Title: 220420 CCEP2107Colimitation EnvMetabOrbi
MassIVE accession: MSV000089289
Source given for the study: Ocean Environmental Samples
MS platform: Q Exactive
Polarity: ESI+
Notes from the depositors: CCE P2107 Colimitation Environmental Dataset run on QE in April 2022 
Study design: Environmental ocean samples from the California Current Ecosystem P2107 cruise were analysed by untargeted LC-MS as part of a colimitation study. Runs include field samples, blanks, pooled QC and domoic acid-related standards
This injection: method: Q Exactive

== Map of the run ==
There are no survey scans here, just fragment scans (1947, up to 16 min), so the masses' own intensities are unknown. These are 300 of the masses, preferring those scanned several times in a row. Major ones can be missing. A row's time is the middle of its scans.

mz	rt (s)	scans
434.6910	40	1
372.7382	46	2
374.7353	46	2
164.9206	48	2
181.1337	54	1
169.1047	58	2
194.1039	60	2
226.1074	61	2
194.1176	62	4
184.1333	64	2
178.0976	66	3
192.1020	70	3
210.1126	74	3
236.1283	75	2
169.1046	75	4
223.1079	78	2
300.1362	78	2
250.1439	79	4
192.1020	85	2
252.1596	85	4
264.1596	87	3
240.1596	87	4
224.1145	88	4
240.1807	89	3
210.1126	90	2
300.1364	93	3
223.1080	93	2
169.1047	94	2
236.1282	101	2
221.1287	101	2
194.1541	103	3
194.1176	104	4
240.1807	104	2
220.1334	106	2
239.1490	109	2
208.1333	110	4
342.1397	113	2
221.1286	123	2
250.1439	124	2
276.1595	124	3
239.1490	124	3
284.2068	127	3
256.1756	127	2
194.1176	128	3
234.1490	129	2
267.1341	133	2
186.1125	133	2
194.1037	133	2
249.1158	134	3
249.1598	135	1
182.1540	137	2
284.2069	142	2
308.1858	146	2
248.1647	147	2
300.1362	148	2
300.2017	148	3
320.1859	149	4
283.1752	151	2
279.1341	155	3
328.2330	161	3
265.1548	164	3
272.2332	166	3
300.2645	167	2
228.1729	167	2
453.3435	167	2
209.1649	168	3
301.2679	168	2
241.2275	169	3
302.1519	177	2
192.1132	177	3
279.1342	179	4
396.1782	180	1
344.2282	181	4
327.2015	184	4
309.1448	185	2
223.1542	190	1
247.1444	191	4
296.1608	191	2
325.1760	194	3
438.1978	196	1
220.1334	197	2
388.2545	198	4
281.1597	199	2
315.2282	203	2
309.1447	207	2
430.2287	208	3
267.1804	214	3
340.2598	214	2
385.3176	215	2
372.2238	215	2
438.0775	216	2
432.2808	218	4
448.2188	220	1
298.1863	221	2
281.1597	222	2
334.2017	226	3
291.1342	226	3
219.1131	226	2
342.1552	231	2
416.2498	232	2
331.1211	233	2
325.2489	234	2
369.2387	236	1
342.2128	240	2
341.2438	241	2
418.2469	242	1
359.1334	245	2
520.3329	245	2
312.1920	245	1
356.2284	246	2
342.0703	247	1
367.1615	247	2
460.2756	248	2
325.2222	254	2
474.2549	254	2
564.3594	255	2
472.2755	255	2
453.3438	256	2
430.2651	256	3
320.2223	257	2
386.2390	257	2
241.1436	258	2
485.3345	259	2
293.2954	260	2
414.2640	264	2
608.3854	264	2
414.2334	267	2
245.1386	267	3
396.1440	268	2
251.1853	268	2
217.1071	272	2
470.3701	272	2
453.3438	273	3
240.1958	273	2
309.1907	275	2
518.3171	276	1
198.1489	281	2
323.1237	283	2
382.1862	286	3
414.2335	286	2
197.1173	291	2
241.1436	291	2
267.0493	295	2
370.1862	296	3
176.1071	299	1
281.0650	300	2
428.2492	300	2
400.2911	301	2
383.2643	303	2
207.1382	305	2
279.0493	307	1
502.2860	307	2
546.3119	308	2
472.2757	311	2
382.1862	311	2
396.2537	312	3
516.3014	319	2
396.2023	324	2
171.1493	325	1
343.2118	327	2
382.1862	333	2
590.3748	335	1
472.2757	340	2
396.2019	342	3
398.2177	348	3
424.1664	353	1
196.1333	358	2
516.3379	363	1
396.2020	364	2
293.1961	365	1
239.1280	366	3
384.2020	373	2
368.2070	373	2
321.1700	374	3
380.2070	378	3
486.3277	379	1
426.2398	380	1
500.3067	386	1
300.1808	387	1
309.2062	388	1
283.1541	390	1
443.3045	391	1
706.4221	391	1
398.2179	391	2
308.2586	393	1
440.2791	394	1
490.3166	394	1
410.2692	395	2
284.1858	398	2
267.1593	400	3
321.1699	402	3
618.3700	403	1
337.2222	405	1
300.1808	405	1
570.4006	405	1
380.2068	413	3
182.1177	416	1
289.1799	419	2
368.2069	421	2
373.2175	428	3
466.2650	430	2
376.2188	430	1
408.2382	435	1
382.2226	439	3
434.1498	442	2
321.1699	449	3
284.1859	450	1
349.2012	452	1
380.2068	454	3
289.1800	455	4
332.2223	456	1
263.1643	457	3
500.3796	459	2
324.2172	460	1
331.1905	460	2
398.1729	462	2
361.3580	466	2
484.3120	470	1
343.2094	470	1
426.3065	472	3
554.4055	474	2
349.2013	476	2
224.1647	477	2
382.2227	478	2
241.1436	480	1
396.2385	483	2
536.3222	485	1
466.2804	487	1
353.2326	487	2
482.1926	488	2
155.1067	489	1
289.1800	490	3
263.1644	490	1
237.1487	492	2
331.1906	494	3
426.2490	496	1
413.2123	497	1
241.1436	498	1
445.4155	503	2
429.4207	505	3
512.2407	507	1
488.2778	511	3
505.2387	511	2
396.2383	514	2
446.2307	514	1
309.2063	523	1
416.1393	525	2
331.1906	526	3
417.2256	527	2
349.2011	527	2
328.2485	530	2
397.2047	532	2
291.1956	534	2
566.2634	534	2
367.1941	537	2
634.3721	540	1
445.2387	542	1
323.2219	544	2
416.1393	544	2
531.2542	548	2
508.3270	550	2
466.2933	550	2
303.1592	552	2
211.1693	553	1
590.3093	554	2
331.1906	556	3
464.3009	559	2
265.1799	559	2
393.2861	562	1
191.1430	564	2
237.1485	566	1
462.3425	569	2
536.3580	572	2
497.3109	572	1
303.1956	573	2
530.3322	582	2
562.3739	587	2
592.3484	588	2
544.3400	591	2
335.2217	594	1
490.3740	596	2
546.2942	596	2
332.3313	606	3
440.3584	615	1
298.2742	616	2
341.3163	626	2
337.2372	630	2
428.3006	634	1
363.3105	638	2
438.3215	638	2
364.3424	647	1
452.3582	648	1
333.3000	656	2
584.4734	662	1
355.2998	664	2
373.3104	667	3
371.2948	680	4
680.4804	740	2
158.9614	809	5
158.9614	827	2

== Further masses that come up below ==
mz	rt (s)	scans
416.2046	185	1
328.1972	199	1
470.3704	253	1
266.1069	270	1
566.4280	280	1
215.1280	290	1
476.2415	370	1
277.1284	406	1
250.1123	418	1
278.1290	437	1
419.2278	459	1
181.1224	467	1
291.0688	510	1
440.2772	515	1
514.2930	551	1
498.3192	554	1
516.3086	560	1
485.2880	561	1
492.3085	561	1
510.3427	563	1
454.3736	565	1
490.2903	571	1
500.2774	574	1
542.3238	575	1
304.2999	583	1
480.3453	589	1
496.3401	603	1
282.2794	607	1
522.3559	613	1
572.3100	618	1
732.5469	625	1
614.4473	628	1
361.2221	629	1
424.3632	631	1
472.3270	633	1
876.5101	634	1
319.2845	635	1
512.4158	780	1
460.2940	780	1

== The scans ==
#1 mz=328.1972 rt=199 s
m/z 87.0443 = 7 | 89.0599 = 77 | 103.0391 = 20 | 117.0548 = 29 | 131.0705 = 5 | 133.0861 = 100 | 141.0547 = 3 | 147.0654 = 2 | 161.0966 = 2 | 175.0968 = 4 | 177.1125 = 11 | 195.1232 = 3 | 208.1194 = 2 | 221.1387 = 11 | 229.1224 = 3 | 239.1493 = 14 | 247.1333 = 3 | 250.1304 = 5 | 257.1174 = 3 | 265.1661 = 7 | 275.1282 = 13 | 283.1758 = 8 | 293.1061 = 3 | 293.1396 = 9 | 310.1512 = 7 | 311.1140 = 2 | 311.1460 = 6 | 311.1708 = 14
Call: [M+NH4]+ of C13H26O8; a weak lead is O=COCCOCCOCCOCCOCCOCCO or something close to it.
Peak assignments:
- 87.0443 = C4H7O2+
- 89.0599 = C4H9O2+
- 103.0391 = C4H7O3+
- 117.0548 = C5H9O3+
- 131.0705 = C6H11O3+
- 133.0861 = C6H13O3+
- 175.0968 = C8H15O4+
- 177.1125 = C8H17O4+
- 221.1387 = C10H21O5+
- 239.1493 = C10H23O6+ (C3H7NO2 lost)
- 283.1758 = C12H27O7+ (CH3NO lost)
- 311.1708 = C13H27O8+ (NH3 lost)
Possible structures for C13H26O8 [M+NH4]+ (probability):
- O=COCCOCCOCCOCCOCCOCCO: 35%
- COC(=O)COCCOCCOCCOCCOCCO: 4%
- not listed: 61%

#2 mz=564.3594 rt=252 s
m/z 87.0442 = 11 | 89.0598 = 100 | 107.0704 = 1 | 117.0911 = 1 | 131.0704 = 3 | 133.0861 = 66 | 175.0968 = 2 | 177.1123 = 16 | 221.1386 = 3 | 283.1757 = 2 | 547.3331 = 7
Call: Putatively dodecaethylene glycol (C24H50O13, [M+NH4]+): OCCOCCOCCOCCOCCOCCOCCOCCOCCOCCOCCOCCO. Class: Organooxygen compounds.
Peak assignments:
- 87.0442 = C4H7O2+
- 89.0598 = C4H9O2+ (*CCOCCO)
- 117.0911 = C6H13O2+
- 131.0704 = C6H11O3+
- 133.0861 = C6H13O3+ (*CCOCCOCCO)
- 175.0968 = C8H15O4+
- 177.1123 = C8H17O4+ (*CCOCCOCCOCCO)
- 221.1386 = C10H21O5+ (*CCOCCOCCOCCOCCO)
- 547.3331 = C24H51O13+ (NH3 lost)

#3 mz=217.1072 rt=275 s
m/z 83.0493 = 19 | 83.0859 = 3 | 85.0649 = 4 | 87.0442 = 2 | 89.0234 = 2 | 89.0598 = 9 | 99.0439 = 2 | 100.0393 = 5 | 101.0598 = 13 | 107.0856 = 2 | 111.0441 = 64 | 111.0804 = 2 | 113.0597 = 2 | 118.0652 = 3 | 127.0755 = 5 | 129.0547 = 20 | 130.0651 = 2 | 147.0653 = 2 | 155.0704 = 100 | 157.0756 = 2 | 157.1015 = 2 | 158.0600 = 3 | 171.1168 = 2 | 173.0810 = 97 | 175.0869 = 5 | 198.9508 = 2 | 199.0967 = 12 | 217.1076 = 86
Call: [M+H]+ of C10H16O5; best candidate, uncertain: Lactone G (AA-DEG), O=C1CCCCC(=O)OCCOCCO1.
Peak assignments:
- 83.0493 = C5H7O+
- 85.0649 = C5H9O+
- 89.0598 = C4H9O2+
- 101.0598 = C5H9O2+
- 111.0441 = C6H7O2+
- 127.0755 = C7H11O2+ (C3H6O3 lost)
- 129.0547 = C6H9O3+ (C4H8O2 lost)
- 155.0704 = C8H11O3+ (C2H6O2 lost)
- 173.0810 = C8H13O4+ (C2H4O lost)
- 199.0967 = C10H15O4+ (H2O lost)
- 217.1076 = C10H17O5+ precursor
Possible structures for C10H16O5 [M+H]+ (probability):
- Lactone G (AA-DEG), O=C1CCCCC(=O)OCCOCCO1: 62%
- not listed: 38%

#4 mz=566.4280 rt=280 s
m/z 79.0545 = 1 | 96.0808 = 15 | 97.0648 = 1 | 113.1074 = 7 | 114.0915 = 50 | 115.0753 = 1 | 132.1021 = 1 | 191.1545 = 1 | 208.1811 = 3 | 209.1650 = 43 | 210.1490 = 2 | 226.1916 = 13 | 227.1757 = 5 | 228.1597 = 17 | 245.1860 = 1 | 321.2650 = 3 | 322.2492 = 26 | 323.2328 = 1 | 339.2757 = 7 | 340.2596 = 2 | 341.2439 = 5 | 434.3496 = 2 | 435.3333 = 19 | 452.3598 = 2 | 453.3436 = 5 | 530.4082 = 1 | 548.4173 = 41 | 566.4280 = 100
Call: [M+H]+ of C30H55N5O5; best candidate, uncertain: O=C1CCCCCNC(=O)CCCCCNC(=O)CCCCCNC(=O)CCCCCNC(=O)CCCCCN1.
Peak assignments:
- 96.0808 = C6H10N+
- 113.1074 = C6H13N2+
- 114.0915 = C6H12NO+
- 208.1811 = C12H22N3+
- 209.1650 = C12H21N2O+
- 226.1916 = C12H24N3O+
- 227.1757 = C12H23N2O2+
- 228.1597 = C12H22NO3+
- 321.2650 = C18H33N4O+
- 322.2492 = C18H32N3O2+
- 339.2757 = C18H35N4O2+
- 340.2596 = C18H34N3O3+
- 341.2439 = C18H33N2O4+
- 435.3333 = C24H43N4O3+
- 452.3598 = C24H46N5O3+
- 453.3436 = C24H45N4O4+
- 548.4173 = C30H54N5O4+ (H2O lost)
- 566.4280 = C30H56N5O5+ precursor
Possible structures for C30H55N5O5 [M+H]+ (probability):
- O=C1CCCCCNC(=O)CCCCCNC(=O)CCCCCNC(=O)CCCCCNC(=O)CCCCCN1: 58%
- not listed: 42%

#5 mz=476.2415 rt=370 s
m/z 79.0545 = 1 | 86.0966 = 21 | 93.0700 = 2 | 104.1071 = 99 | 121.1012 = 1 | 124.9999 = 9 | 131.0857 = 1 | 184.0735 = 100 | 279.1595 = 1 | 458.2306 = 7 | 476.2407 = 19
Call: A weak lead: LPC 14:4;O, C22H38NO8P, [M+H]+. A better scan would help confirm this.
Peak assignments:
- 86.0966 = C5H12N+
- 104.1071 = C5H14NO+
- 124.9999 = C2H6O4P+
- 184.0735 = C5H15NO4P+
- 458.2306 = C22H37NO7P+ (H2O lost)
- 476.2407 = C22H39NO8P+ precursor

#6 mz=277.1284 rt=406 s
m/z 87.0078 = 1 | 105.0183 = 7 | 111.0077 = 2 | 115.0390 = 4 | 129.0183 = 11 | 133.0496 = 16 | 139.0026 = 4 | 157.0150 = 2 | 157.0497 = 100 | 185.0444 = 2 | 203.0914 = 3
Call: Level 2: Triethyl citrate | C12H20O7 | [M+H]+ | O=C(OCC)C(O)(CC(=O)OCC)CC(=O)OCC. Class: Organic acids and derivatives > Carboxylic acids and derivatives.
Peak assignments:
- 87.0078 = C3H3O3+
- 105.0183 = C3H5O4+
- 111.0077 = C5H3O3+
- 115.0390 = C5H7O3+
- 129.0183 = C5H5O4+
- 133.0496 = C5H9O4+
- 157.0497 = C7H9O4+
- 203.0914 = C9H15O5+ (C3H6O2 lost)

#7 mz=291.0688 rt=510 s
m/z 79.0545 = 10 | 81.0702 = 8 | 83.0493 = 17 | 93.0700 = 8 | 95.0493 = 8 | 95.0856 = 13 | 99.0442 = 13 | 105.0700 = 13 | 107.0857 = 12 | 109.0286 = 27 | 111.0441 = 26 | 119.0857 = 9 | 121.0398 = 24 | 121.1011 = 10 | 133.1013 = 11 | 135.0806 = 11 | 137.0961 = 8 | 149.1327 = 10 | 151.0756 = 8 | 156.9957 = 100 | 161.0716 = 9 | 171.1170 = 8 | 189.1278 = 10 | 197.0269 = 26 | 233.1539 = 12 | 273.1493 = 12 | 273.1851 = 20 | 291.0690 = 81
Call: Likely 4-((4-(Allyloxy)phenyl)sulfonyl)phenol, C=CCOc1ccc(S(=O)(=O)c2ccc(O)cc2)cc1 or a close isomer (C15H14O4S, [M+H]+).
Peak assignments:
- 79.0545 = C6H7+
- 81.0702 = C6H9+
- 83.0493 = C5H7O+
- 93.0700 = C7H9+
- 95.0493 = C6H7O+
- 95.0856 = C7H11+
- 99.0442 = C5H7O2+
- 105.0700 = C8H9+
- 107.0857 = C8H11+
- 109.0286 = C6H5O2+
- 111.0441 = C6H7O2+
- 119.0857 = C9H11+
- 135.0806 = C9H11O+
- 151.0756 = C9H11O2+
- 156.9957 = C6H5O3S+
- 171.1170 = C13H15+
- 197.0269 = C9H9O3S+ (C6H6O lost)
- 291.0690 = C15H15O4S+ precursor
Possible structures for C15H14O4S [M+H]+ (probability):
- 4-((4-(Allyloxy)phenyl)sulfonyl)phenol, C=CCOc1ccc(S(=O)(=O)c2ccc(O)cc2)cc1: 28%
- 4-(4-hydroxyphenyl)sulfonyl-2-prop-2-enylphenol, C=CCc1cc(S(=O)(=O)c2ccc(O)cc2)ccc1O: 4%
- 4-(4-prop-1-en-2-yloxyphenyl)sulfonylphenol, C=C(C)Oc1ccc(S(=O)(=O)c2ccc(O)cc2)cc1: 3%
- not listed: 65%

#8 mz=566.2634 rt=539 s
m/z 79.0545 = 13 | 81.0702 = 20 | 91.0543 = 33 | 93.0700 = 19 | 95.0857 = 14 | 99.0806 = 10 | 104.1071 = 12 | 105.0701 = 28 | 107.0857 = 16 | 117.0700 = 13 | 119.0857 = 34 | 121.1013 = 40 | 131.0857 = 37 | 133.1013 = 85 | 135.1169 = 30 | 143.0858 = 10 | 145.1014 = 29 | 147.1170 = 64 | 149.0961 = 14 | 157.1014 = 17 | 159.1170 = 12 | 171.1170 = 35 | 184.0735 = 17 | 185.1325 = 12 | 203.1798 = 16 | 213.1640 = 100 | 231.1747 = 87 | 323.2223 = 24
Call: A weak lead: SQMG 16:4, C25H40O11S, [M+NH4]+.
Peak assignments:
- 79.0545 = C6H7+
- 81.0702 = C6H9+
- 91.0543 = C7H7+
- 93.0700 = C7H9+
- 95.0857 = C7H11+
- 99.0806 = C6H11O+
- 105.0701 = C8H9+
- 107.0857 = C8H11+
- 117.0700 = C9H9+
- 119.0857 = C9H11+
- 131.0857 = C10H11+
- 133.1013 = C10H13+
- 135.1169 = C10H15+
- 143.0858 = C11H11+
- 145.1014 = C11H13+
- 147.1170 = C11H15+
- 149.0961 = C10H13O+
- 157.1014 = C12H13+
- 159.1170 = C12H15+
- 171.1170 = C13H15+
- 185.1325 = C14H17+
- 203.1798 = C15H23+
- 213.1640 = C16H21+
- 231.1747 = C16H23O+
- 323.2223 = C19H31O4+

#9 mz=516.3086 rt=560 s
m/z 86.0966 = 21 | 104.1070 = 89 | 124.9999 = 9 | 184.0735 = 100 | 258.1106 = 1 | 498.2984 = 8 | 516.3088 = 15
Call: LPC 18:4, C26H46NO7P, [M+H]+; lysophosphatidylcholine by its class-specific fragments.
Peak assignments:
- 86.0966 = C5H12N+
- 104.1070 = C5H14NO+
- 124.9999 = C2H6O4P+
- 184.0735 = C5H15NO4P+
- 498.2984 = C26H45NO6P+ (H2O lost)
- 516.3088 = C26H47NO7P+ precursor

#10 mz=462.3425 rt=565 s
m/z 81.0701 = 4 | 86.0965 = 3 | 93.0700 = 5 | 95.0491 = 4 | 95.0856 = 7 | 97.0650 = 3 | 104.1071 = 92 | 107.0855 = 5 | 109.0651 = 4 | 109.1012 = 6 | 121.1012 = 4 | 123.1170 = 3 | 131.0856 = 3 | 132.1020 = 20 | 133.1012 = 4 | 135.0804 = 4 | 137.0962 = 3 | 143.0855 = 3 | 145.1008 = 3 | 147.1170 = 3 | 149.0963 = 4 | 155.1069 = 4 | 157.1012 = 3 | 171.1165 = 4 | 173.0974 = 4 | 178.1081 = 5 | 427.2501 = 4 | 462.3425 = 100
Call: [M+H]+ of C24H47NO7; a weak lead is LDGCC 14:0, CCCCCCCCCCCCCC(=O)OCC(O)COC(OCC[N+](C)(C)C)C(=O)[O-] or something close to it.
Peak assignments:
- 81.0701 = C6H9+
- 93.0700 = C7H9+
- 95.0491 = C6H7O+
- 95.0856 = C7H11+
- 104.1071 = C5H14NO+
- 107.0855 = C8H11+
- 109.0651 = C7H9O+
- 109.1012 = C8H13+
- 132.1020 = C6H14NO2+
- 133.1012 = C10H13+
- 135.0804 = C9H11O+
- 155.1069 = C9H15O2+
- 178.1081 = C7H16NO4+
- 462.3425 = C24H48NO7+ precursor
Possible structures for C24H47NO7 [M+H]+ (probability):
- LDGCC 14:0, CCCCCCCCCCCCCC(=O)OCC(O)COC(OCC[N+](C)(C)C)C(=O)[O-]: 43%
- not listed: 57%

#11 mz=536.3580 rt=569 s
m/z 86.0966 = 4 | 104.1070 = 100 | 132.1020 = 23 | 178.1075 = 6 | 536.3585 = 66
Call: Likely LDGCC 20:5, CCC=CCC=CCC=CCC=CCC=CCCCC(=O)OCC(O)COC(OCC[N+](C)(C)C)C(=O)[O-] or a close isomer (C30H49NO7, [M+H]+). A better scan would help confirm this.
Peak assignments:
- 86.0966 = C5H12N+
- 104.1070 = C5H14NO+
- 132.1020 = C6H14NO2+
- 178.1075 = C7H16NO4+
- 536.3585 = C30H50NO7+ precursor
Possible structures for C30H49NO7 [M+H]+ (probability):
- LDGCC 20:5, CCC=CCC=CCC=CCC=CCC=CCCCC(=O)OCC(O)COC(OCC[N+](C)(C)C)C(=O)[O-]: 23%
- not listed: 77%

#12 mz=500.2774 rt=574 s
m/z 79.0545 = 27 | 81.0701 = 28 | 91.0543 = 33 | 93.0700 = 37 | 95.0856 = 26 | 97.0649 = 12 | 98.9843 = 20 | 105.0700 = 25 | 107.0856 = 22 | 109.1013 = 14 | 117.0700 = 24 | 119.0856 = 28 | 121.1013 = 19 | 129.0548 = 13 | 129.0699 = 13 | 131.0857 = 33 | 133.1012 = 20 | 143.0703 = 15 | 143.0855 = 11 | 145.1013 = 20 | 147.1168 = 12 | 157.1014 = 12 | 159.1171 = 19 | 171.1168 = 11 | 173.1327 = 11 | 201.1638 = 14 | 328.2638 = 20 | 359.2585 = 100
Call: Fragments are those of a lysophosphatidylethanolamine. Mass fits LPE 20:5, C25H42NO7P, as [M+H]+.
Peak assignments:
- 79.0545 = C6H7+
- 81.0701 = C6H9+
- 91.0543 = C7H7+
- 93.0700 = C7H9+
- 95.0856 = C7H11+
- 97.0649 = C6H9O+
- 98.9843 = H4O4P+
- 105.0700 = C8H9+
- 107.0856 = C8H11+
- 109.1013 = C8H13+
- 117.0700 = C9H9+
- 119.0856 = C9H11+
- 129.0548 = C6H9O3+
- 129.0699 = C10H9+
- 131.0857 = C10H11+
- 133.1012 = C10H13+
- 143.0703 = C7H11O3+
- 143.0855 = C11H11+
- 145.1013 = C11H13+
- 147.1168 = C11H15+
- 157.1014 = C12H13+
- 159.1171 = C12H15+
- 171.1168 = C13H15+
- 173.1327 = C13H17+
- 201.1638 = C15H21+
- 328.2638 = C22H34NO+
- 359.2585 = C23H35O3+

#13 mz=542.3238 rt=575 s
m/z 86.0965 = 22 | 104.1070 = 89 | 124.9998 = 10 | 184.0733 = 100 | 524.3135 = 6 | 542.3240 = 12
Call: Level 3: LPC 20:5 | C28H48NO7P | [M+H]+.
Peak assignments:
- 86.0965 = C5H12N+
- 104.1070 = C5H14NO+
- 124.9998 = C2H6O4P+
- 184.0733 = C5H15NO4P+
- 524.3135 = C28H47NO6P+ (H2O lost)
- 542.3240 = C28H49NO7P+ precursor

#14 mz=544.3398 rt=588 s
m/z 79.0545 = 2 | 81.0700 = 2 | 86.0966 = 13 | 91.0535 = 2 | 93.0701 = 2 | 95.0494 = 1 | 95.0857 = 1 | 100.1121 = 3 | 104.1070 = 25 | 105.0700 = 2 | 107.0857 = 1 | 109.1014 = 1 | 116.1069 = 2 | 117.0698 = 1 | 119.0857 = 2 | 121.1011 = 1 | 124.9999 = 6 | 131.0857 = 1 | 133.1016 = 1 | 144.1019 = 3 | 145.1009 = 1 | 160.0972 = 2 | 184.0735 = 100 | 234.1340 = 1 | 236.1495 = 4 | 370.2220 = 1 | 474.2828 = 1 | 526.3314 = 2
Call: Fragments are those of a lysophosphatidylcholine. Mass fits LPC 20:4, C28H50NO7P, as [M+H]+.
Peak assignments:
- 86.0966 = C5H12N+
- 104.1070 = C5H14NO+
- 124.9999 = C2H6O4P+
- 184.0735 = C5H15NO4P+

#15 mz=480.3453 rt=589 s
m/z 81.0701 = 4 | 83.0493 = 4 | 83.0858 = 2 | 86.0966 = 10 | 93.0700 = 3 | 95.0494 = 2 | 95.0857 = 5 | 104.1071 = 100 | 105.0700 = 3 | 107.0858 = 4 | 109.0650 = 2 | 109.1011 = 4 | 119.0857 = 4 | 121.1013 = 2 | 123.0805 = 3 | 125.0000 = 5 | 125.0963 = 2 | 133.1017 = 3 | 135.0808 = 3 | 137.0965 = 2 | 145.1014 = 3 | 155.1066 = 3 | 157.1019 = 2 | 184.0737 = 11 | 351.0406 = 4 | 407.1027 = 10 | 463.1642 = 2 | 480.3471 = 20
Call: Likely the lipid LPC O-16:1 (C24H50NO6P, [M+H]+).
Peak assignments:
- 81.0701 = C6H9+
- 86.0966 = C5H12N+
- 95.0857 = C7H11+
- 104.1071 = C5H14NO+
- 109.1011 = C8H13+
- 119.0857 = C9H11+
- 125.0000 = C2H6O4P+
- 184.0737 = C5H15NO4P+
- 480.3471 = C24H51NO6P+ precursor

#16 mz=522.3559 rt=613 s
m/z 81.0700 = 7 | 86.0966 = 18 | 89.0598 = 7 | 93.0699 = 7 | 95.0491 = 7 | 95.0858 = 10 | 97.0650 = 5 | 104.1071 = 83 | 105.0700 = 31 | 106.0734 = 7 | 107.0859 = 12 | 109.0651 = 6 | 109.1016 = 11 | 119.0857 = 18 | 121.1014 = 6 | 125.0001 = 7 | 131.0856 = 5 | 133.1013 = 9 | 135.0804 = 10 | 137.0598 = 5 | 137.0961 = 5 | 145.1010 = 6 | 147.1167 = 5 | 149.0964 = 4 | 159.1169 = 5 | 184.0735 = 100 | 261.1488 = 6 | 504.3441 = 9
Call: Lipid: LPC 18:1 (C26H52NO7P, [M+H]+). Double-bond position and branching are not determined.
Peak assignments:
- 81.0700 = C6H9+
- 86.0966 = C5H12N+
- 93.0699 = C7H9+
- 95.0491 = C6H7O+
- 95.0858 = C7H11+
- 97.0650 = C6H9O+
- 104.1071 = C5H14NO+
- 105.0700 = C8H9+
- 107.0859 = C8H11+
- 109.0651 = C7H9O+
- 109.1016 = C8H13+
- 119.0857 = C9H11+
- 125.0001 = C2H6O4P+
- 131.0856 = C10H11+
- 133.1013 = C10H13+
- 135.0804 = C9H11O+
- 137.0598 = C8H9O2+
- 137.0961 = C9H13O+
- 145.1010 = C11H13+
- 147.1167 = C11H15+
- 149.0964 = C10H13O+
- 159.1169 = C12H15+
- 184.0735 = C5H15NO4P+
- 261.1488 = C16H21O3+
- 504.3441 = C26H51NO6P+ (H2O lost)

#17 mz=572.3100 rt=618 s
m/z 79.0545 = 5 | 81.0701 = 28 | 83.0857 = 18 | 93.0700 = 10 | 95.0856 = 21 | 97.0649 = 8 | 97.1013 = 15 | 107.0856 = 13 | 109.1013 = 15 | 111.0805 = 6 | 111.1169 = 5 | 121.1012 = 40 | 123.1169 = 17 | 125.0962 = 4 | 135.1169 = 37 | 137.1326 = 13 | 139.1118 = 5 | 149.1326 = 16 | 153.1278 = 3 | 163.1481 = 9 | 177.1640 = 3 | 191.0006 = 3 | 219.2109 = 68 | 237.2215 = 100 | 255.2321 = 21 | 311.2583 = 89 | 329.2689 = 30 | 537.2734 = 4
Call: Likely the lipid SQMG 16:1 (C25H46O11S, [M+NH4]+).
Peak assignments:
- 79.0545 = C6H7+
- 81.0701 = C6H9+
- 83.0857 = C6H11+
- 93.0700 = C7H9+
- 95.0856 = C7H11+
- 97.0649 = C6H9O+
- 97.1013 = C7H13+
- 107.0856 = C8H11+
- 109.1013 = C8H13+
- 111.0805 = C7H11O+
- 111.1169 = C8H15+
- 123.1169 = C9H15+
- 135.1169 = C10H15+
- 137.1326 = C10H17+
- 139.1118 = C9H15O+
- 149.1326 = C11H17+
- 163.1481 = C12H19+
- 219.2109 = C16H27+
- 237.2215 = C16H29O+
- 255.2321 = C16H31O2+
- 311.2583 = C19H35O3+
- 329.2689 = C19H37O4+
- 537.2734 = C25H45O10S+ (H2O + NH3 lost)

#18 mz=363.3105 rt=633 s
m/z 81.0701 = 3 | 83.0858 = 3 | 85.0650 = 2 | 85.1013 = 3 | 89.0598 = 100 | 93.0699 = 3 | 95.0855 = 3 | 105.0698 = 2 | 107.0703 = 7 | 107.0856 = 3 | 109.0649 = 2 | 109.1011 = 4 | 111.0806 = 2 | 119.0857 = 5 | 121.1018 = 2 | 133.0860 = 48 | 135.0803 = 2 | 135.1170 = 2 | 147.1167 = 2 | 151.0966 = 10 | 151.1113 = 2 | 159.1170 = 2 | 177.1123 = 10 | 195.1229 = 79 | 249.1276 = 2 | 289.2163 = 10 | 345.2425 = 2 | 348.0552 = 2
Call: [M+H]+ of C20H42O5; a weak lead is 3,6,9,12-Tetraoxatetracosan-1-ol, CCCCCCCCCCCCOCCOCCOCCOCCO or something close to it. Likely class: Organooxygen compounds.
Peak assignments:
- 107.0703 = C4H11O3+
- 109.1011 = C8H13+
- 119.0857 = C9H11+
- 151.0966 = C6H15O4+
- 195.1229 = C8H19O5+
Possible structures for C20H42O5 [M+H]+ (probability):
- 3,6,9,12-Tetraoxatetracosan-1-ol, CCCCCCCCCCCCOCCOCCOCCOCCO: 30%
- 2-[2-[2-[2-(3-methylundecoxy)ethoxy]ethoxy]ethoxy]ethanol, CCCCCCCCC(C)CCOCCOCCOCCOCCO: 3%
- not listed: 67%

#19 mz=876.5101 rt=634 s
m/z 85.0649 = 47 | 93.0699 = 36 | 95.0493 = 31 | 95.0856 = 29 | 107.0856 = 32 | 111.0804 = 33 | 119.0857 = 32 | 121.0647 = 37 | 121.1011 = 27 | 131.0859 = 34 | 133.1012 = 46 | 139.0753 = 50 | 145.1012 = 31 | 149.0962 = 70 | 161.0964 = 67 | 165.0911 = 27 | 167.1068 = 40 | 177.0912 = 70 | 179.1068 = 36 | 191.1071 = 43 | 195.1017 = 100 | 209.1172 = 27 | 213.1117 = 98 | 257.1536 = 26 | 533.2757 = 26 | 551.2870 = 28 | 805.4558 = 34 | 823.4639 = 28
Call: [M+NH4]+ of C47H70O14; a weak lead is CC1=CC(C)CC2(C)CCC(O2)C23CCC(C)(CC(O2)C2OC(C)(CC2=O)C2OC4(CCCC(O4)C(C)C(=O)OC4CC(C5(O)OCCC(C)C5O)OC4C=C1)CCC2O)O3 or something close to it.
Peak assignments:
- 85.0649 = C5H9O+
- 93.0699 = C7H9+
- 95.0493 = C6H7O+
- 95.0856 = C7H11+
- 107.0856 = C8H11+
- 111.0804 = C7H11O+
- 119.0857 = C9H11+
- 121.0647 = C8H9O+
- 131.0859 = C10H11+
- 133.1012 = C10H13+
- 139.0753 = C8H11O2+
- 145.1012 = C11H13+
- 149.0962 = C10H13O+
- 161.0964 = C11H13O+
- 165.0911 = C10H13O2+
- 167.1068 = C10H15O2+
- 177.0912 = C11H13O2+
- 179.1068 = C11H15O2+
- 191.1071 = C12H15O2+
- 195.1017 = C11H15O3+
- 209.1172 = C12H17O3+
- 213.1117 = C11H17O4+
- 257.1536 = C17H21O2+
- 533.2757 = C29H41O9+
- 551.2870 = C29H43O10+
- 823.4639 = C47H67O12+ (2 H2O + NH3 lost)

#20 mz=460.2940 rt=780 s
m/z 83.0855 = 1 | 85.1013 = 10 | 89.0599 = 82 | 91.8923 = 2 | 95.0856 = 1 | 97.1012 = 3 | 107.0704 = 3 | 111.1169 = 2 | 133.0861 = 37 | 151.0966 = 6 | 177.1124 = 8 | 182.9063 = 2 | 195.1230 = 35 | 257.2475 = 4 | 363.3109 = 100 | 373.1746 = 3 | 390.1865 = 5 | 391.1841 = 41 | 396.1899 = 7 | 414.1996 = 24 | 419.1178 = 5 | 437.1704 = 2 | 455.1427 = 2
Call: Likely CCCCCCCCCCCCOCCOCCOCCOCCOS(=O)(=O)O or a close isomer (C20H42O8S, [M+NH4]+). Likely class: Organic sulfuric acids and derivatives. A better scan would help confirm this.
Peak assignments:
- 85.1013 = C6H13+
- 89.0599 = C4H9O2+
- 133.0861 = C6H13O3+
- 151.0966 = C6H15O4+
- 177.1124 = C8H17O4+
- 195.1230 = C8H19O5+
- 257.2475 = C16H33O2+
- 363.3109 = C20H43O5+ (H3NO3S lost)

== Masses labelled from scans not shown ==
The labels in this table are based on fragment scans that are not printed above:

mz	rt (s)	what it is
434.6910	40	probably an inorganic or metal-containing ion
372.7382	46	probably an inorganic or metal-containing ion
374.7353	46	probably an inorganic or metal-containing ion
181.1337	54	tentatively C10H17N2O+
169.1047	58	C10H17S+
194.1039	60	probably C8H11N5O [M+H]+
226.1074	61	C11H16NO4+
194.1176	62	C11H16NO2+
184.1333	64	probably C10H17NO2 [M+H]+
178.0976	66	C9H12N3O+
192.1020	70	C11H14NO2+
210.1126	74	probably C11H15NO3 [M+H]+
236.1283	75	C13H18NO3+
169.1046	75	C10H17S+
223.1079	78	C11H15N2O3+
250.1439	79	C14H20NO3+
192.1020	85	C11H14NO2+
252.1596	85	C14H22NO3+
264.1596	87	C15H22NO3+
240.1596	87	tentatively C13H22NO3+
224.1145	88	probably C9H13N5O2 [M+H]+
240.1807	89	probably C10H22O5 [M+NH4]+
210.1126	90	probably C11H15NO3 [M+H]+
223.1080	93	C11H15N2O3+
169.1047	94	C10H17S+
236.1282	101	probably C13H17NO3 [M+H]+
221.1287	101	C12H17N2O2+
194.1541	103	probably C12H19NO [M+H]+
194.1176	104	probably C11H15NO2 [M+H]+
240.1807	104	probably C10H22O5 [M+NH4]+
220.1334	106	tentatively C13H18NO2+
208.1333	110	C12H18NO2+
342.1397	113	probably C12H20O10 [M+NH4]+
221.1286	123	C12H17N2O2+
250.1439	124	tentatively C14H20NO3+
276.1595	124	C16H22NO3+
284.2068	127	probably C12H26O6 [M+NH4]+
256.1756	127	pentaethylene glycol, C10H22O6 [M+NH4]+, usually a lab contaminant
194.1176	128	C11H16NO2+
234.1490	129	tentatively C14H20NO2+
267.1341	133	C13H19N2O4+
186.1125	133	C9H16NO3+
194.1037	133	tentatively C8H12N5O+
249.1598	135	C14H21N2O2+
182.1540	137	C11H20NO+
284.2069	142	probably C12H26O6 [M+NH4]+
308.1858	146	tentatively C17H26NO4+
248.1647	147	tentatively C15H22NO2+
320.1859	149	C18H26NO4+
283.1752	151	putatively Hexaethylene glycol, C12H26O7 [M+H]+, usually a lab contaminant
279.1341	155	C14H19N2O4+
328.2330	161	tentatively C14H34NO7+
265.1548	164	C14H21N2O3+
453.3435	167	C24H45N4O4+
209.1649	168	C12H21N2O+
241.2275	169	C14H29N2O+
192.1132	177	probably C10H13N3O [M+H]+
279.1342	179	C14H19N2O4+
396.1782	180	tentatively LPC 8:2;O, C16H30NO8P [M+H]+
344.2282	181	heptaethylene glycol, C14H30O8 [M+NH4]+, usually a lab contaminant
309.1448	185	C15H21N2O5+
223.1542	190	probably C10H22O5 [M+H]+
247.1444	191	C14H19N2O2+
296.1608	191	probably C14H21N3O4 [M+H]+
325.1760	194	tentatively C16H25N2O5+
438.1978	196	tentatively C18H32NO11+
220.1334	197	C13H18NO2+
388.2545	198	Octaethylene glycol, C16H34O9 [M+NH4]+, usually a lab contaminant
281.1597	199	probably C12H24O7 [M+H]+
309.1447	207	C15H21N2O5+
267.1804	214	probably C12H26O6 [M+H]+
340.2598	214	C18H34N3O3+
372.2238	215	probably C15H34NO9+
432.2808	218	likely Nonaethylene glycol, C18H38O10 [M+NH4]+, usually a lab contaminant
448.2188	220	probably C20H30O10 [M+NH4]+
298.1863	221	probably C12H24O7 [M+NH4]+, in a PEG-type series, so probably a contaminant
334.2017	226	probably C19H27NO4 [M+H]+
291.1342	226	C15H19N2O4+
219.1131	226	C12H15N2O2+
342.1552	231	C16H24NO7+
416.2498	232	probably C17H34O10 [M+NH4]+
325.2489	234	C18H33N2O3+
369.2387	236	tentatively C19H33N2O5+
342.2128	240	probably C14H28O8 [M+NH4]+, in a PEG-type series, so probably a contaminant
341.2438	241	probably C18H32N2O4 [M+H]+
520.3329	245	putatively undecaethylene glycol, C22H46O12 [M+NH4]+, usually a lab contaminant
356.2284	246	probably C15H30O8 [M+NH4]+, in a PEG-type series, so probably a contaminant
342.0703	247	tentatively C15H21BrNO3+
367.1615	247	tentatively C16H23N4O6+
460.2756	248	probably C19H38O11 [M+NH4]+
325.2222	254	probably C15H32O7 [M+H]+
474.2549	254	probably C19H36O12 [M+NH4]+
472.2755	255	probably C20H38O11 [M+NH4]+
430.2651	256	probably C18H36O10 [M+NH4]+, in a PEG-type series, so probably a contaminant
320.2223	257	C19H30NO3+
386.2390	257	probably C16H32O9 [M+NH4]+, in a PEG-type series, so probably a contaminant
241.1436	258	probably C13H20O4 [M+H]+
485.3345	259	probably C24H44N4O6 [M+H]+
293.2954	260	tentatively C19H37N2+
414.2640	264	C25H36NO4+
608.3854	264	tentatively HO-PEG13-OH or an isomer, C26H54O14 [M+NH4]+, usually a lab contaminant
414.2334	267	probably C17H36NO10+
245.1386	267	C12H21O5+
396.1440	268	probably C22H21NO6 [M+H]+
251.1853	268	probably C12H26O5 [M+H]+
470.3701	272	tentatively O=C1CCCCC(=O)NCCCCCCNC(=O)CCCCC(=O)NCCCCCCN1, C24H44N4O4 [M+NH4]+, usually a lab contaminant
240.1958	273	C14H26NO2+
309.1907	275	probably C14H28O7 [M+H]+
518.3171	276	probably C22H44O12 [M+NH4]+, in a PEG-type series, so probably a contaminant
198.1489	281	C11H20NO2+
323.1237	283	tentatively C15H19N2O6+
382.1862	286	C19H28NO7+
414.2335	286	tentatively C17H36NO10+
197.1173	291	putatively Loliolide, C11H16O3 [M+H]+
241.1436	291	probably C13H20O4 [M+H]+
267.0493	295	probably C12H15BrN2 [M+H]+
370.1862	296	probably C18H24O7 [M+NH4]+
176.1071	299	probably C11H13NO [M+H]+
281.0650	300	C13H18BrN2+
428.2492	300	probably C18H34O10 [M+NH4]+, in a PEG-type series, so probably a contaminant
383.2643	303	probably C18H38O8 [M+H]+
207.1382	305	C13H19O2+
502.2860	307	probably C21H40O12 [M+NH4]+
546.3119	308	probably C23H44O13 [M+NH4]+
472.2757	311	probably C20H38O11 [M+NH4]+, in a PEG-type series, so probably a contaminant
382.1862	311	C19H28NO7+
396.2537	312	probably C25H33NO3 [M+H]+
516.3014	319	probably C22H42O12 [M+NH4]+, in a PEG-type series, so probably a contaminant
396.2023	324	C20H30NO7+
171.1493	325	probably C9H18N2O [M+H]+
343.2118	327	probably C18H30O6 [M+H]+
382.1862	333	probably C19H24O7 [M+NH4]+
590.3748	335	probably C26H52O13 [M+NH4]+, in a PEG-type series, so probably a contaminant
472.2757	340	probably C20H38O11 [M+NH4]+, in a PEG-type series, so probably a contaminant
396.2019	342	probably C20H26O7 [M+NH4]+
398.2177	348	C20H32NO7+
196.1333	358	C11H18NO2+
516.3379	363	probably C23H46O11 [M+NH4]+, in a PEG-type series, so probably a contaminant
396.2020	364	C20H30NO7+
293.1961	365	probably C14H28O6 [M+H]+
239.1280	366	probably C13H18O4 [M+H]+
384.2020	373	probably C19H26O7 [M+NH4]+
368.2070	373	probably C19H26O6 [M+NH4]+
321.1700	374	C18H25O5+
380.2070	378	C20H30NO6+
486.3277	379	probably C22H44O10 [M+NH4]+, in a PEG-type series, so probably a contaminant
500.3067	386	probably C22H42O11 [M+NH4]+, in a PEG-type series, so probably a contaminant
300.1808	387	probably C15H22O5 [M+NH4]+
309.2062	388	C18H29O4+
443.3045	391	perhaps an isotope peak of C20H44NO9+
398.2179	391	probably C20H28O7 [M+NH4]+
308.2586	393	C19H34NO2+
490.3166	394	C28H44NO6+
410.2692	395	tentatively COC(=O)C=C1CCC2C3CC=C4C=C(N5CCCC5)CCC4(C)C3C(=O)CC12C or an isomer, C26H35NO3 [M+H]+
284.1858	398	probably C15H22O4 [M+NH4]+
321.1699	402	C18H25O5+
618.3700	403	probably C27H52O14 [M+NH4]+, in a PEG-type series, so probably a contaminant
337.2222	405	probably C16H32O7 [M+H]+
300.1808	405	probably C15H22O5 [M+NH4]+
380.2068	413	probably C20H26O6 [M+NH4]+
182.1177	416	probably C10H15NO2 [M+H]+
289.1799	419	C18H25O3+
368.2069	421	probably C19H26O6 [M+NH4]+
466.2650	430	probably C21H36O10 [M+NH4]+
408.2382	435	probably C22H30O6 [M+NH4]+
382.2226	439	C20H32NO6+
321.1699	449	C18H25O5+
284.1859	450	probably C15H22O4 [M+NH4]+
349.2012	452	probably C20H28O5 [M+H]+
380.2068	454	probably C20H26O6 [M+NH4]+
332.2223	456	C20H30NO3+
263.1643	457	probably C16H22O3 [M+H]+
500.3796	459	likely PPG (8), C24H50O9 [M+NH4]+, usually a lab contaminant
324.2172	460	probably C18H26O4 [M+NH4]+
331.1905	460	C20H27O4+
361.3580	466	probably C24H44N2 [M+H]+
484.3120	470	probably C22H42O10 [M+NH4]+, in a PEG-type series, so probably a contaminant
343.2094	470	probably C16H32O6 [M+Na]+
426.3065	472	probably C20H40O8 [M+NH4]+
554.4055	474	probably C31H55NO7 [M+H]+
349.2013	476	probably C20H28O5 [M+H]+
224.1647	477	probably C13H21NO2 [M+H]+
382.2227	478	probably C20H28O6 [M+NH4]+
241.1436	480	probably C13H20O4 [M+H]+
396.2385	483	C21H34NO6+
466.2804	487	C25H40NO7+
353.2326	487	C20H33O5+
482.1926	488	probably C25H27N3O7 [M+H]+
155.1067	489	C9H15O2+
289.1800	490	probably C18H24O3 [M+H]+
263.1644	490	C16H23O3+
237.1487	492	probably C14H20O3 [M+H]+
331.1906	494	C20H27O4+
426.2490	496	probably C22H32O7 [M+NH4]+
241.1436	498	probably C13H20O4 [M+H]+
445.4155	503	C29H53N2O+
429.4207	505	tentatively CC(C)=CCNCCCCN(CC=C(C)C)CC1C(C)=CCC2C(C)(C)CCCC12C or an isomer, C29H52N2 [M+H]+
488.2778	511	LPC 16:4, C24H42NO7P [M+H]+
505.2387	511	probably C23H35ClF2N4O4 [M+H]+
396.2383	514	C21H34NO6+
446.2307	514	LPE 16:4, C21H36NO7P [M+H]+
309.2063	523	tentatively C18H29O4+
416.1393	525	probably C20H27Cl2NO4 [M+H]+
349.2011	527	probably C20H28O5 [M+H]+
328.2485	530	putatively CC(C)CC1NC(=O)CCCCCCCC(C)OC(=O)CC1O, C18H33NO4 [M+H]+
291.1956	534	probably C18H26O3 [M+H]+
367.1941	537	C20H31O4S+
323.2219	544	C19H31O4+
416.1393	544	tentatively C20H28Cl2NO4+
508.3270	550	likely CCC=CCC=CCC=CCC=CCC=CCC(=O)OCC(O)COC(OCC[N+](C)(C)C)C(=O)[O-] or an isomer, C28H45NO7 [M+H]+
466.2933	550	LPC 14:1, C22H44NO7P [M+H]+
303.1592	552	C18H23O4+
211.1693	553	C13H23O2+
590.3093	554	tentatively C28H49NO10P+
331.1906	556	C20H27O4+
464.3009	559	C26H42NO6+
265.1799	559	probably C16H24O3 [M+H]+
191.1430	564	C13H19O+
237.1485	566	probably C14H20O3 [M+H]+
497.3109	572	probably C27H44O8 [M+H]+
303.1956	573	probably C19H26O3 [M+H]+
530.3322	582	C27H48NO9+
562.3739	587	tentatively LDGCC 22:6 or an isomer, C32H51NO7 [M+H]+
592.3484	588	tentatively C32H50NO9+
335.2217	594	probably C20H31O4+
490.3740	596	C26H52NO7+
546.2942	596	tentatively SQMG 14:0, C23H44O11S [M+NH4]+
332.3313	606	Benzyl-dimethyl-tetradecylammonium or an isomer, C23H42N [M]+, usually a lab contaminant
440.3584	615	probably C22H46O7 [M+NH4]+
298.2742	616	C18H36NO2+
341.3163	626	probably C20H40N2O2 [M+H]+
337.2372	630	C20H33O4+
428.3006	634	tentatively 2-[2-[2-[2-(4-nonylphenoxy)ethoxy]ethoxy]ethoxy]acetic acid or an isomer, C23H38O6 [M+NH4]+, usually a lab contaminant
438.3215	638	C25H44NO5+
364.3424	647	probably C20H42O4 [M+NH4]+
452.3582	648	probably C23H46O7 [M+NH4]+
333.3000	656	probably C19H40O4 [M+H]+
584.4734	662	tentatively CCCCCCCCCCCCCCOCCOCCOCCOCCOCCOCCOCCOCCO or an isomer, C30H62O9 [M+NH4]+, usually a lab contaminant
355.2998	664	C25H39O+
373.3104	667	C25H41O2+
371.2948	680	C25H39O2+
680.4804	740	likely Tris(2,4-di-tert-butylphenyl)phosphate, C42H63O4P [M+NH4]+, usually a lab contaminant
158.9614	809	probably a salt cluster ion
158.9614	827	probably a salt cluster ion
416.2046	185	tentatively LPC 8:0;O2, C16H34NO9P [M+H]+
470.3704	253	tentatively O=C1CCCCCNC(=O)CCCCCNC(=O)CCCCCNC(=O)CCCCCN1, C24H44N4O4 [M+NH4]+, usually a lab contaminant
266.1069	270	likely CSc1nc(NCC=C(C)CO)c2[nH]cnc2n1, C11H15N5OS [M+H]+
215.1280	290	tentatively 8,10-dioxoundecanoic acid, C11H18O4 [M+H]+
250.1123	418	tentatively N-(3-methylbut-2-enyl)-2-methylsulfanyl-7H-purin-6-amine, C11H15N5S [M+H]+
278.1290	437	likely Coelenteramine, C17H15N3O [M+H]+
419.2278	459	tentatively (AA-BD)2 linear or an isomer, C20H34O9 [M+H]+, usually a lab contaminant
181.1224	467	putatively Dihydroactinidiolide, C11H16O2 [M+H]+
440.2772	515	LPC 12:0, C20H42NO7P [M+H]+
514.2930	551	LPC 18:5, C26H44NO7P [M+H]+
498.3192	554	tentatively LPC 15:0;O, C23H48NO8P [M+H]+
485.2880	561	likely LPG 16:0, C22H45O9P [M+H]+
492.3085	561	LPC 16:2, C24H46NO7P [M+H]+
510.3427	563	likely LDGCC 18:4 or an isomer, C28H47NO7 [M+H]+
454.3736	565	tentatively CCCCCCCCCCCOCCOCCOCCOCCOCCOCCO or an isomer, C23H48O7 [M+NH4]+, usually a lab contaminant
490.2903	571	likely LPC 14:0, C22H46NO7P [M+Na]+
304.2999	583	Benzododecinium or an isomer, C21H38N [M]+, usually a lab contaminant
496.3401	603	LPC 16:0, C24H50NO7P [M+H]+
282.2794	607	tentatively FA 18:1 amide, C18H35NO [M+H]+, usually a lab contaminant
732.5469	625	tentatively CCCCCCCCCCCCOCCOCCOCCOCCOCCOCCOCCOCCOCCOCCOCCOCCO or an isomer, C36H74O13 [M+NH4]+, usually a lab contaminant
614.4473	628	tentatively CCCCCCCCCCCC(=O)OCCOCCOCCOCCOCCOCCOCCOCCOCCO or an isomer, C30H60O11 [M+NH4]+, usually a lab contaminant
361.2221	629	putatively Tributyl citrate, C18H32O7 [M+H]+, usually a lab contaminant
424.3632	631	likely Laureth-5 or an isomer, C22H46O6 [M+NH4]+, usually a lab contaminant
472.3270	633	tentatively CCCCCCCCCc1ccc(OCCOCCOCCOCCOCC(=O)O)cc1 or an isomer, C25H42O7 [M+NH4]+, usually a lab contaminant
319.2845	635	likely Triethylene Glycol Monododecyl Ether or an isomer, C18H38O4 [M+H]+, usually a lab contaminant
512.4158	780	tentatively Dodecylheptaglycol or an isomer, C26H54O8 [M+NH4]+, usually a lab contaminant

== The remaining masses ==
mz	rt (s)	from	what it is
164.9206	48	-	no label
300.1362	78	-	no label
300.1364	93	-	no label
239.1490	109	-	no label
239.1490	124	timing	probably [M+H]+ of the molecule that gives 256.1756 (pentaethylene glycol), usually a lab contaminant
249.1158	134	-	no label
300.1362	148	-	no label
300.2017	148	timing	probably [M+NH4]+ of the molecule that gives 283.1752 (putatively Hexaethylene glycol), usually a lab contaminant
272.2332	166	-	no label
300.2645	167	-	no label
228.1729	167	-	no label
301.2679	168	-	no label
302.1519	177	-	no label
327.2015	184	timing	probably [M+H]+ of the molecule that gives 344.2282 (heptaethylene glycol), usually a lab contaminant
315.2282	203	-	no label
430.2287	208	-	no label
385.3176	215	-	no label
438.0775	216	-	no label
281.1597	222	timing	probably [M+H]+ of the molecule that gives 298.1863 (C12H24O7), in a PEG-type series, so probably a contaminant
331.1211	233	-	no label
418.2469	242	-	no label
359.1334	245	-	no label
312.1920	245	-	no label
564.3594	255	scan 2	putatively dodecaethylene glycol, C24H50O13 [M+NH4]+, usually a lab contaminant
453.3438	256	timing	probably [M+H]+ of the molecule that gives 470.3704 (tentatively O=C1CCCCCNC(=O)CCCCCNC(=O)CCCCCNC(=O)CCCCCN1), usually a lab contaminant
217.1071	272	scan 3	tentatively Lactone G (AA-DEG), C10H16O5 [M+H]+, usually a lab contaminant
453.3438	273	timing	probably [M+H]+ of the molecule that gives 470.3701 (tentatively O=C1CCCCC(=O)NCCCCCCNC(=O)CCCCC(=O)NCCCCCCN1), usually a lab contaminant
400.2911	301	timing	probably [M+NH4]+ of the molecule that gives 383.2643 (C18H38O8)
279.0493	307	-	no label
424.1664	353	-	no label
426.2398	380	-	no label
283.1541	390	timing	probably [M+H]+ of the molecule that gives 300.1808 (C15H22O5)
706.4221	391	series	probably a PEG-type polymer or detergent, one of a series with steps of C2H4O
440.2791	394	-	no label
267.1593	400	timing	probably [M+H]+ of the molecule that gives 284.1858 (C15H22O4)
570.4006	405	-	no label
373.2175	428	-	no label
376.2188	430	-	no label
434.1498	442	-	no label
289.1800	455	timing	probably [M+H-H2O]+ of the molecule that gives 324.2172 (C18H26O4)
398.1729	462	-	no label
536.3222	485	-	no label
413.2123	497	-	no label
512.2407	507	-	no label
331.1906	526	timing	probably [M+H-H2O]+ of the molecule that gives 349.2011 (C20H28O5)
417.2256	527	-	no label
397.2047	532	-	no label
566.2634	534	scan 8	tentatively SQMG 16:4, C25H40O11S [M+NH4]+
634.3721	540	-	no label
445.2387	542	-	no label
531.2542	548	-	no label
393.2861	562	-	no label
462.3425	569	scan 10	tentatively LDGCC 14:0 or an isomer, C24H47NO7 [M+H]+
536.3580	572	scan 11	likely LDGCC 20:5 or an isomer, C30H49NO7 [M+H]+
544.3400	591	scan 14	LPC 20:4, C28H50NO7P [M+H]+
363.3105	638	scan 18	tentatively 3,6,9,12-Tetraoxatetracosan-1-ol or an isomer, C20H42O5 [M+H]+, usually a lab contaminant
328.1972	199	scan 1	tentatively O=COCCOCCOCCOCCOCCOCCO or an isomer, C13H26O8 [M+NH4]+, usually a lab contaminant
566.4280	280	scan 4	tentatively O=C1CCCCCNC(=O)CCCCCNC(=O)CCCCCNC(=O)CCCCCNC(=O)CCCCCN1, C30H55N5O5 [M+H]+, usually a lab contaminant
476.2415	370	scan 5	tentatively LPC 14:4;O, C22H38NO8P [M+H]+
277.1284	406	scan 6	putatively Triethyl citrate, C12H20O7 [M+H]+, usually a lab contaminant
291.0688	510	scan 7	likely 4-((4-(Allyloxy)phenyl)sulfonyl)phenol or an isomer, C15H14O4S [M+H]+, usually a lab contaminant
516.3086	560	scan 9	LPC 18:4, C26H46NO7P [M+H]+
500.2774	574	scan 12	LPE 20:5, C25H42NO7P [M+H]+
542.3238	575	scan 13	LPC 20:5, C28H48NO7P [M+H]+
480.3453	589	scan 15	likely LPC O-16:1, C24H50NO6P [M+H]+
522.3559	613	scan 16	LPC 18:1, C26H52NO7P [M+H]+
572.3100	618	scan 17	likely SQMG 16:1, C25H46O11S [M+NH4]+
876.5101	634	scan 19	tentatively CC1=CC(C)CC2(C)CCC(O2)C23CCC(C)(CC(O2)C2OC(C)(CC2=O)C2OC4(CCCC(O4)C(C)C(=O)OC4CC(C5(O)OCCC(C)C5O)OC4C=C1)CCC2O)O3 or an isomer, C47H70O14 [M+NH4]+
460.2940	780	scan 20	likely CCCCCCCCCCCCOCCOCCOCCOCCOS(=O)(=O)O or an isomer, C20H42O8S [M+NH4]+, usually a lab contaminant

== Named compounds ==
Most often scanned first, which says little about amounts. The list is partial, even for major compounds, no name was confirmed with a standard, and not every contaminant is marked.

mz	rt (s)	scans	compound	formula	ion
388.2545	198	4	Octaethylene glycol, usually a lab contaminant	C16H34O9	[M+NH4]+
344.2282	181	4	heptaethylene glycol, usually a lab contaminant	C14H30O8	[M+NH4]+
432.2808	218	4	likely Nonaethylene glycol, usually a lab contaminant	C18H38O10	[M+NH4]+
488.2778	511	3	LPC 16:4	C24H42NO7P	[M+H]+
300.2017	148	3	putatively Hexaethylene glycol, usually a lab contaminant	C12H26O7	probably [M+NH4]+
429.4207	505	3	tentatively CC(C)=CCNCCCCN(CC=C(C)C)CC1C(C)=CCC2C(C)(C)CCCC12C or an isomer	C29H52N2	[M+H]+
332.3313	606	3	Benzyl-dimethyl-tetradecylammonium or an isomer, usually a lab contaminant	C23H42N	[M]+
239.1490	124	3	pentaethylene glycol, usually a lab contaminant	C10H22O6	probably [M+H]+
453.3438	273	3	tentatively O=C1CCCCC(=O)NCCCCCCNC(=O)CCCCC(=O)NCCCCCCN1, usually a lab contaminant	C24H44N4O4	probably [M+H]+
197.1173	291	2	putatively Loliolide	C11H16O3	[M+H]+
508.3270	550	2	likely CCC=CCC=CCC=CCC=CCC=CCC(=O)OCC(O)COC(OCC[N+](C)(C)C)C(=O)[O-] or an isomer	C28H45NO7	[M+H]+
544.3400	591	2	LPC 20:4	C28H50NO7P	[M+H]+
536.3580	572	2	likely LDGCC 20:5 or an isomer	C30H49NO7	[M+H]+
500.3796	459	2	likely PPG (8), usually a lab contaminant	C24H50O9	[M+NH4]+
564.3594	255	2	putatively dodecaethylene glycol, usually a lab contaminant	C24H50O13	[M+NH4]+
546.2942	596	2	tentatively SQMG 14:0	C23H44O11S	[M+NH4]+
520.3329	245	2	putatively undecaethylene glycol, usually a lab contaminant	C22H46O12	[M+NH4]+
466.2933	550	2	LPC 14:1	C22H44NO7P	[M+H]+
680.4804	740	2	likely Tris(2,4-di-tert-butylphenyl)phosphate, usually a lab contaminant	C42H63O4P	[M+NH4]+
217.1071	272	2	tentatively Lactone G (AA-DEG), usually a lab contaminant	C10H16O5	[M+H]+
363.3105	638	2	tentatively 3,6,9,12-Tetraoxatetracosan-1-ol or an isomer, usually a lab contaminant	C20H42O5	[M+H]+
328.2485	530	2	putatively CC(C)CC1NC(=O)CCCCCCCC(C)OC(=O)CC1O	C18H33NO4	[M+H]+
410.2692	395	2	tentatively COC(=O)C=C1CCC2C3CC=C4C=C(N5CCCC5)CCC4(C)C3C(=O)CC12C or an isomer	C26H35NO3	[M+H]+
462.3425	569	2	tentatively LDGCC 14:0 or an isomer	C24H47NO7	[M+H]+
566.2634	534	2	tentatively SQMG 16:4	C25H40O11S	[M+NH4]+
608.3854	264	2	tentatively HO-PEG13-OH or an isomer, usually a lab contaminant	C26H54O14	[M+NH4]+
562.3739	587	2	tentatively LDGCC 22:6 or an isomer	C32H51NO7	[M+H]+
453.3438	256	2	tentatively O=C1CCCCCNC(=O)CCCCCNC(=O)CCCCCNC(=O)CCCCCN1, usually a lab contaminant	C24H44N4O4	probably [M+H]+
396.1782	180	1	tentatively LPC 8:2;O	C16H30NO8P	[M+H]+
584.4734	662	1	tentatively CCCCCCCCCCCCCCOCCOCCOCCOCCOCCOCCOCCOCCO or an isomer, usually a lab contaminant	C30H62O9	[M+NH4]+
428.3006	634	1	tentatively 2-[2-[2-[2-(4-nonylphenoxy)ethoxy]ethoxy]ethoxy]acetic acid or an isomer, usually a lab contaminant	C23H38O6	[M+NH4]+
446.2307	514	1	LPE 16:4	C21H36NO7P	[M+H]+
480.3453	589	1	likely LPC O-16:1	C24H50NO6P	[M+H]+
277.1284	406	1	putatively Triethyl citrate, usually a lab contaminant	C12H20O7	[M+H]+
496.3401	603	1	LPC 16:0	C24H50NO7P	[M+H]+
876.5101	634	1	tentatively CC1=CC(C)CC2(C)CCC(O2)C23CCC(C)(CC(O2)C2OC(C)(CC2=O)C2OC4(CCCC(O4)C(C)C(=O)OC4CC(C5(O)OCCC(C)C5O)OC4C=C1)CCC2O)O3 or an isomer	C47H70O14	[M+NH4]+
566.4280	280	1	tentatively O=C1CCCCCNC(=O)CCCCCNC(=O)CCCCCNC(=O)CCCCCNC(=O)CCCCCN1, usually a lab contaminant	C30H55N5O5	[M+H]+
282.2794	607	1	tentatively FA 18:1 amide, usually a lab contaminant	C18H35NO	[M+H]+
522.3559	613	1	LPC 18:1	C26H52NO7P	[M+H]+
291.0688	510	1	likely 4-((4-(Allyloxy)phenyl)sulfonyl)phenol or an isomer, usually a lab contaminant	C15H14O4S	[M+H]+
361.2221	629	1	putatively Tributyl citrate, usually a lab contaminant	C18H32O7	[M+H]+
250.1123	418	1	tentatively N-(3-methylbut-2-enyl)-2-methylsulfanyl-7H-purin-6-amine	C11H15N5S	[M+H]+
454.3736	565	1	tentatively CCCCCCCCCCCOCCOCCOCCOCCOCCOCCO or an isomer, usually a lab contaminant	C23H48O7	[M+NH4]+
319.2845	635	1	likely Triethylene Glycol Monododecyl Ether or an isomer, usually a lab contaminant	C18H38O4	[M+H]+
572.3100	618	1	likely SQMG 16:1	C25H46O11S	[M+NH4]+
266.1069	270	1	likely CSc1nc(NCC=C(C)CO)c2[nH]cnc2n1	C11H15N5OS	[M+H]+
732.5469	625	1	tentatively CCCCCCCCCCCCOCCOCCOCCOCCOCCOCCOCCOCCOCCOCCOCCOCCO or an isomer, usually a lab contaminant	C36H74O13	[M+NH4]+
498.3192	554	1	tentatively LPC 15:0;O	C23H48NO8P	[M+H]+
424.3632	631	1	likely Laureth-5 or an isomer, usually a lab contaminant	C22H46O6	[M+NH4]+
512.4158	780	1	tentatively Dodecylheptaglycol or an isomer, usually a lab contaminant	C26H54O8	[M+NH4]+
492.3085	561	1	LPC 16:2	C24H46NO7P	[M+H]+
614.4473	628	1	tentatively CCCCCCCCCCCC(=O)OCCOCCOCCOCCOCCOCCOCCOCCOCCO or an isomer, usually a lab contaminant	C30H60O11	[M+NH4]+
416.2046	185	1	tentatively LPC 8:0;O2	C16H34NO9P	[M+H]+
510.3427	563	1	likely LDGCC 18:4 or an isomer	C28H47NO7	[M+H]+
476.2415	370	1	tentatively LPC 14:4;O	C22H38NO8P	[M+H]+
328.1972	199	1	tentatively O=COCCOCCOCCOCCOCCOCCO or an isomer, usually a lab contaminant	C13H26O8	[M+NH4]+
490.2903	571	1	likely LPC 14:0	C22H46NO7P	[M+Na]+
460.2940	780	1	likely CCCCCCCCCCCCOCCOCCOCCOCCOS(=O)(=O)O or an isomer, usually a lab contaminant	C20H42O8S	[M+NH4]+
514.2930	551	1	LPC 18:5	C26H44NO7P	[M+H]+
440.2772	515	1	LPC 12:0	C20H42NO7P	[M+H]+
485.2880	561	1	likely LPG 16:0	C22H45O9P	[M+H]+
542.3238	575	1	LPC 20:5	C28H48NO7P	[M+H]+
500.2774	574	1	LPE 20:5	C25H42NO7P	[M+H]+
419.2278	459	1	tentatively (AA-BD)2 linear or an isomer, usually a lab contaminant	C20H34O9	[M+H]+
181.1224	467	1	putatively Dihydroactinidiolide	C11H16O2	[M+H]+
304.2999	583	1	Benzododecinium or an isomer, usually a lab contaminant	C21H38N	[M]+
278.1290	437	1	likely Coelenteramine	C17H15N3O	[M+H]+
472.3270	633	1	tentatively CCCCCCCCCc1ccc(OCCOCCOCCOCCOCC(=O)O)cc1 or an isomer, usually a lab contaminant	C25H42O7	[M+NH4]+
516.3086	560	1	LPC 18:4	C26H46NO7P	[M+H]+
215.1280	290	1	tentatively 8,10-dioxoundecanoic acid	C11H18O4	[M+H]+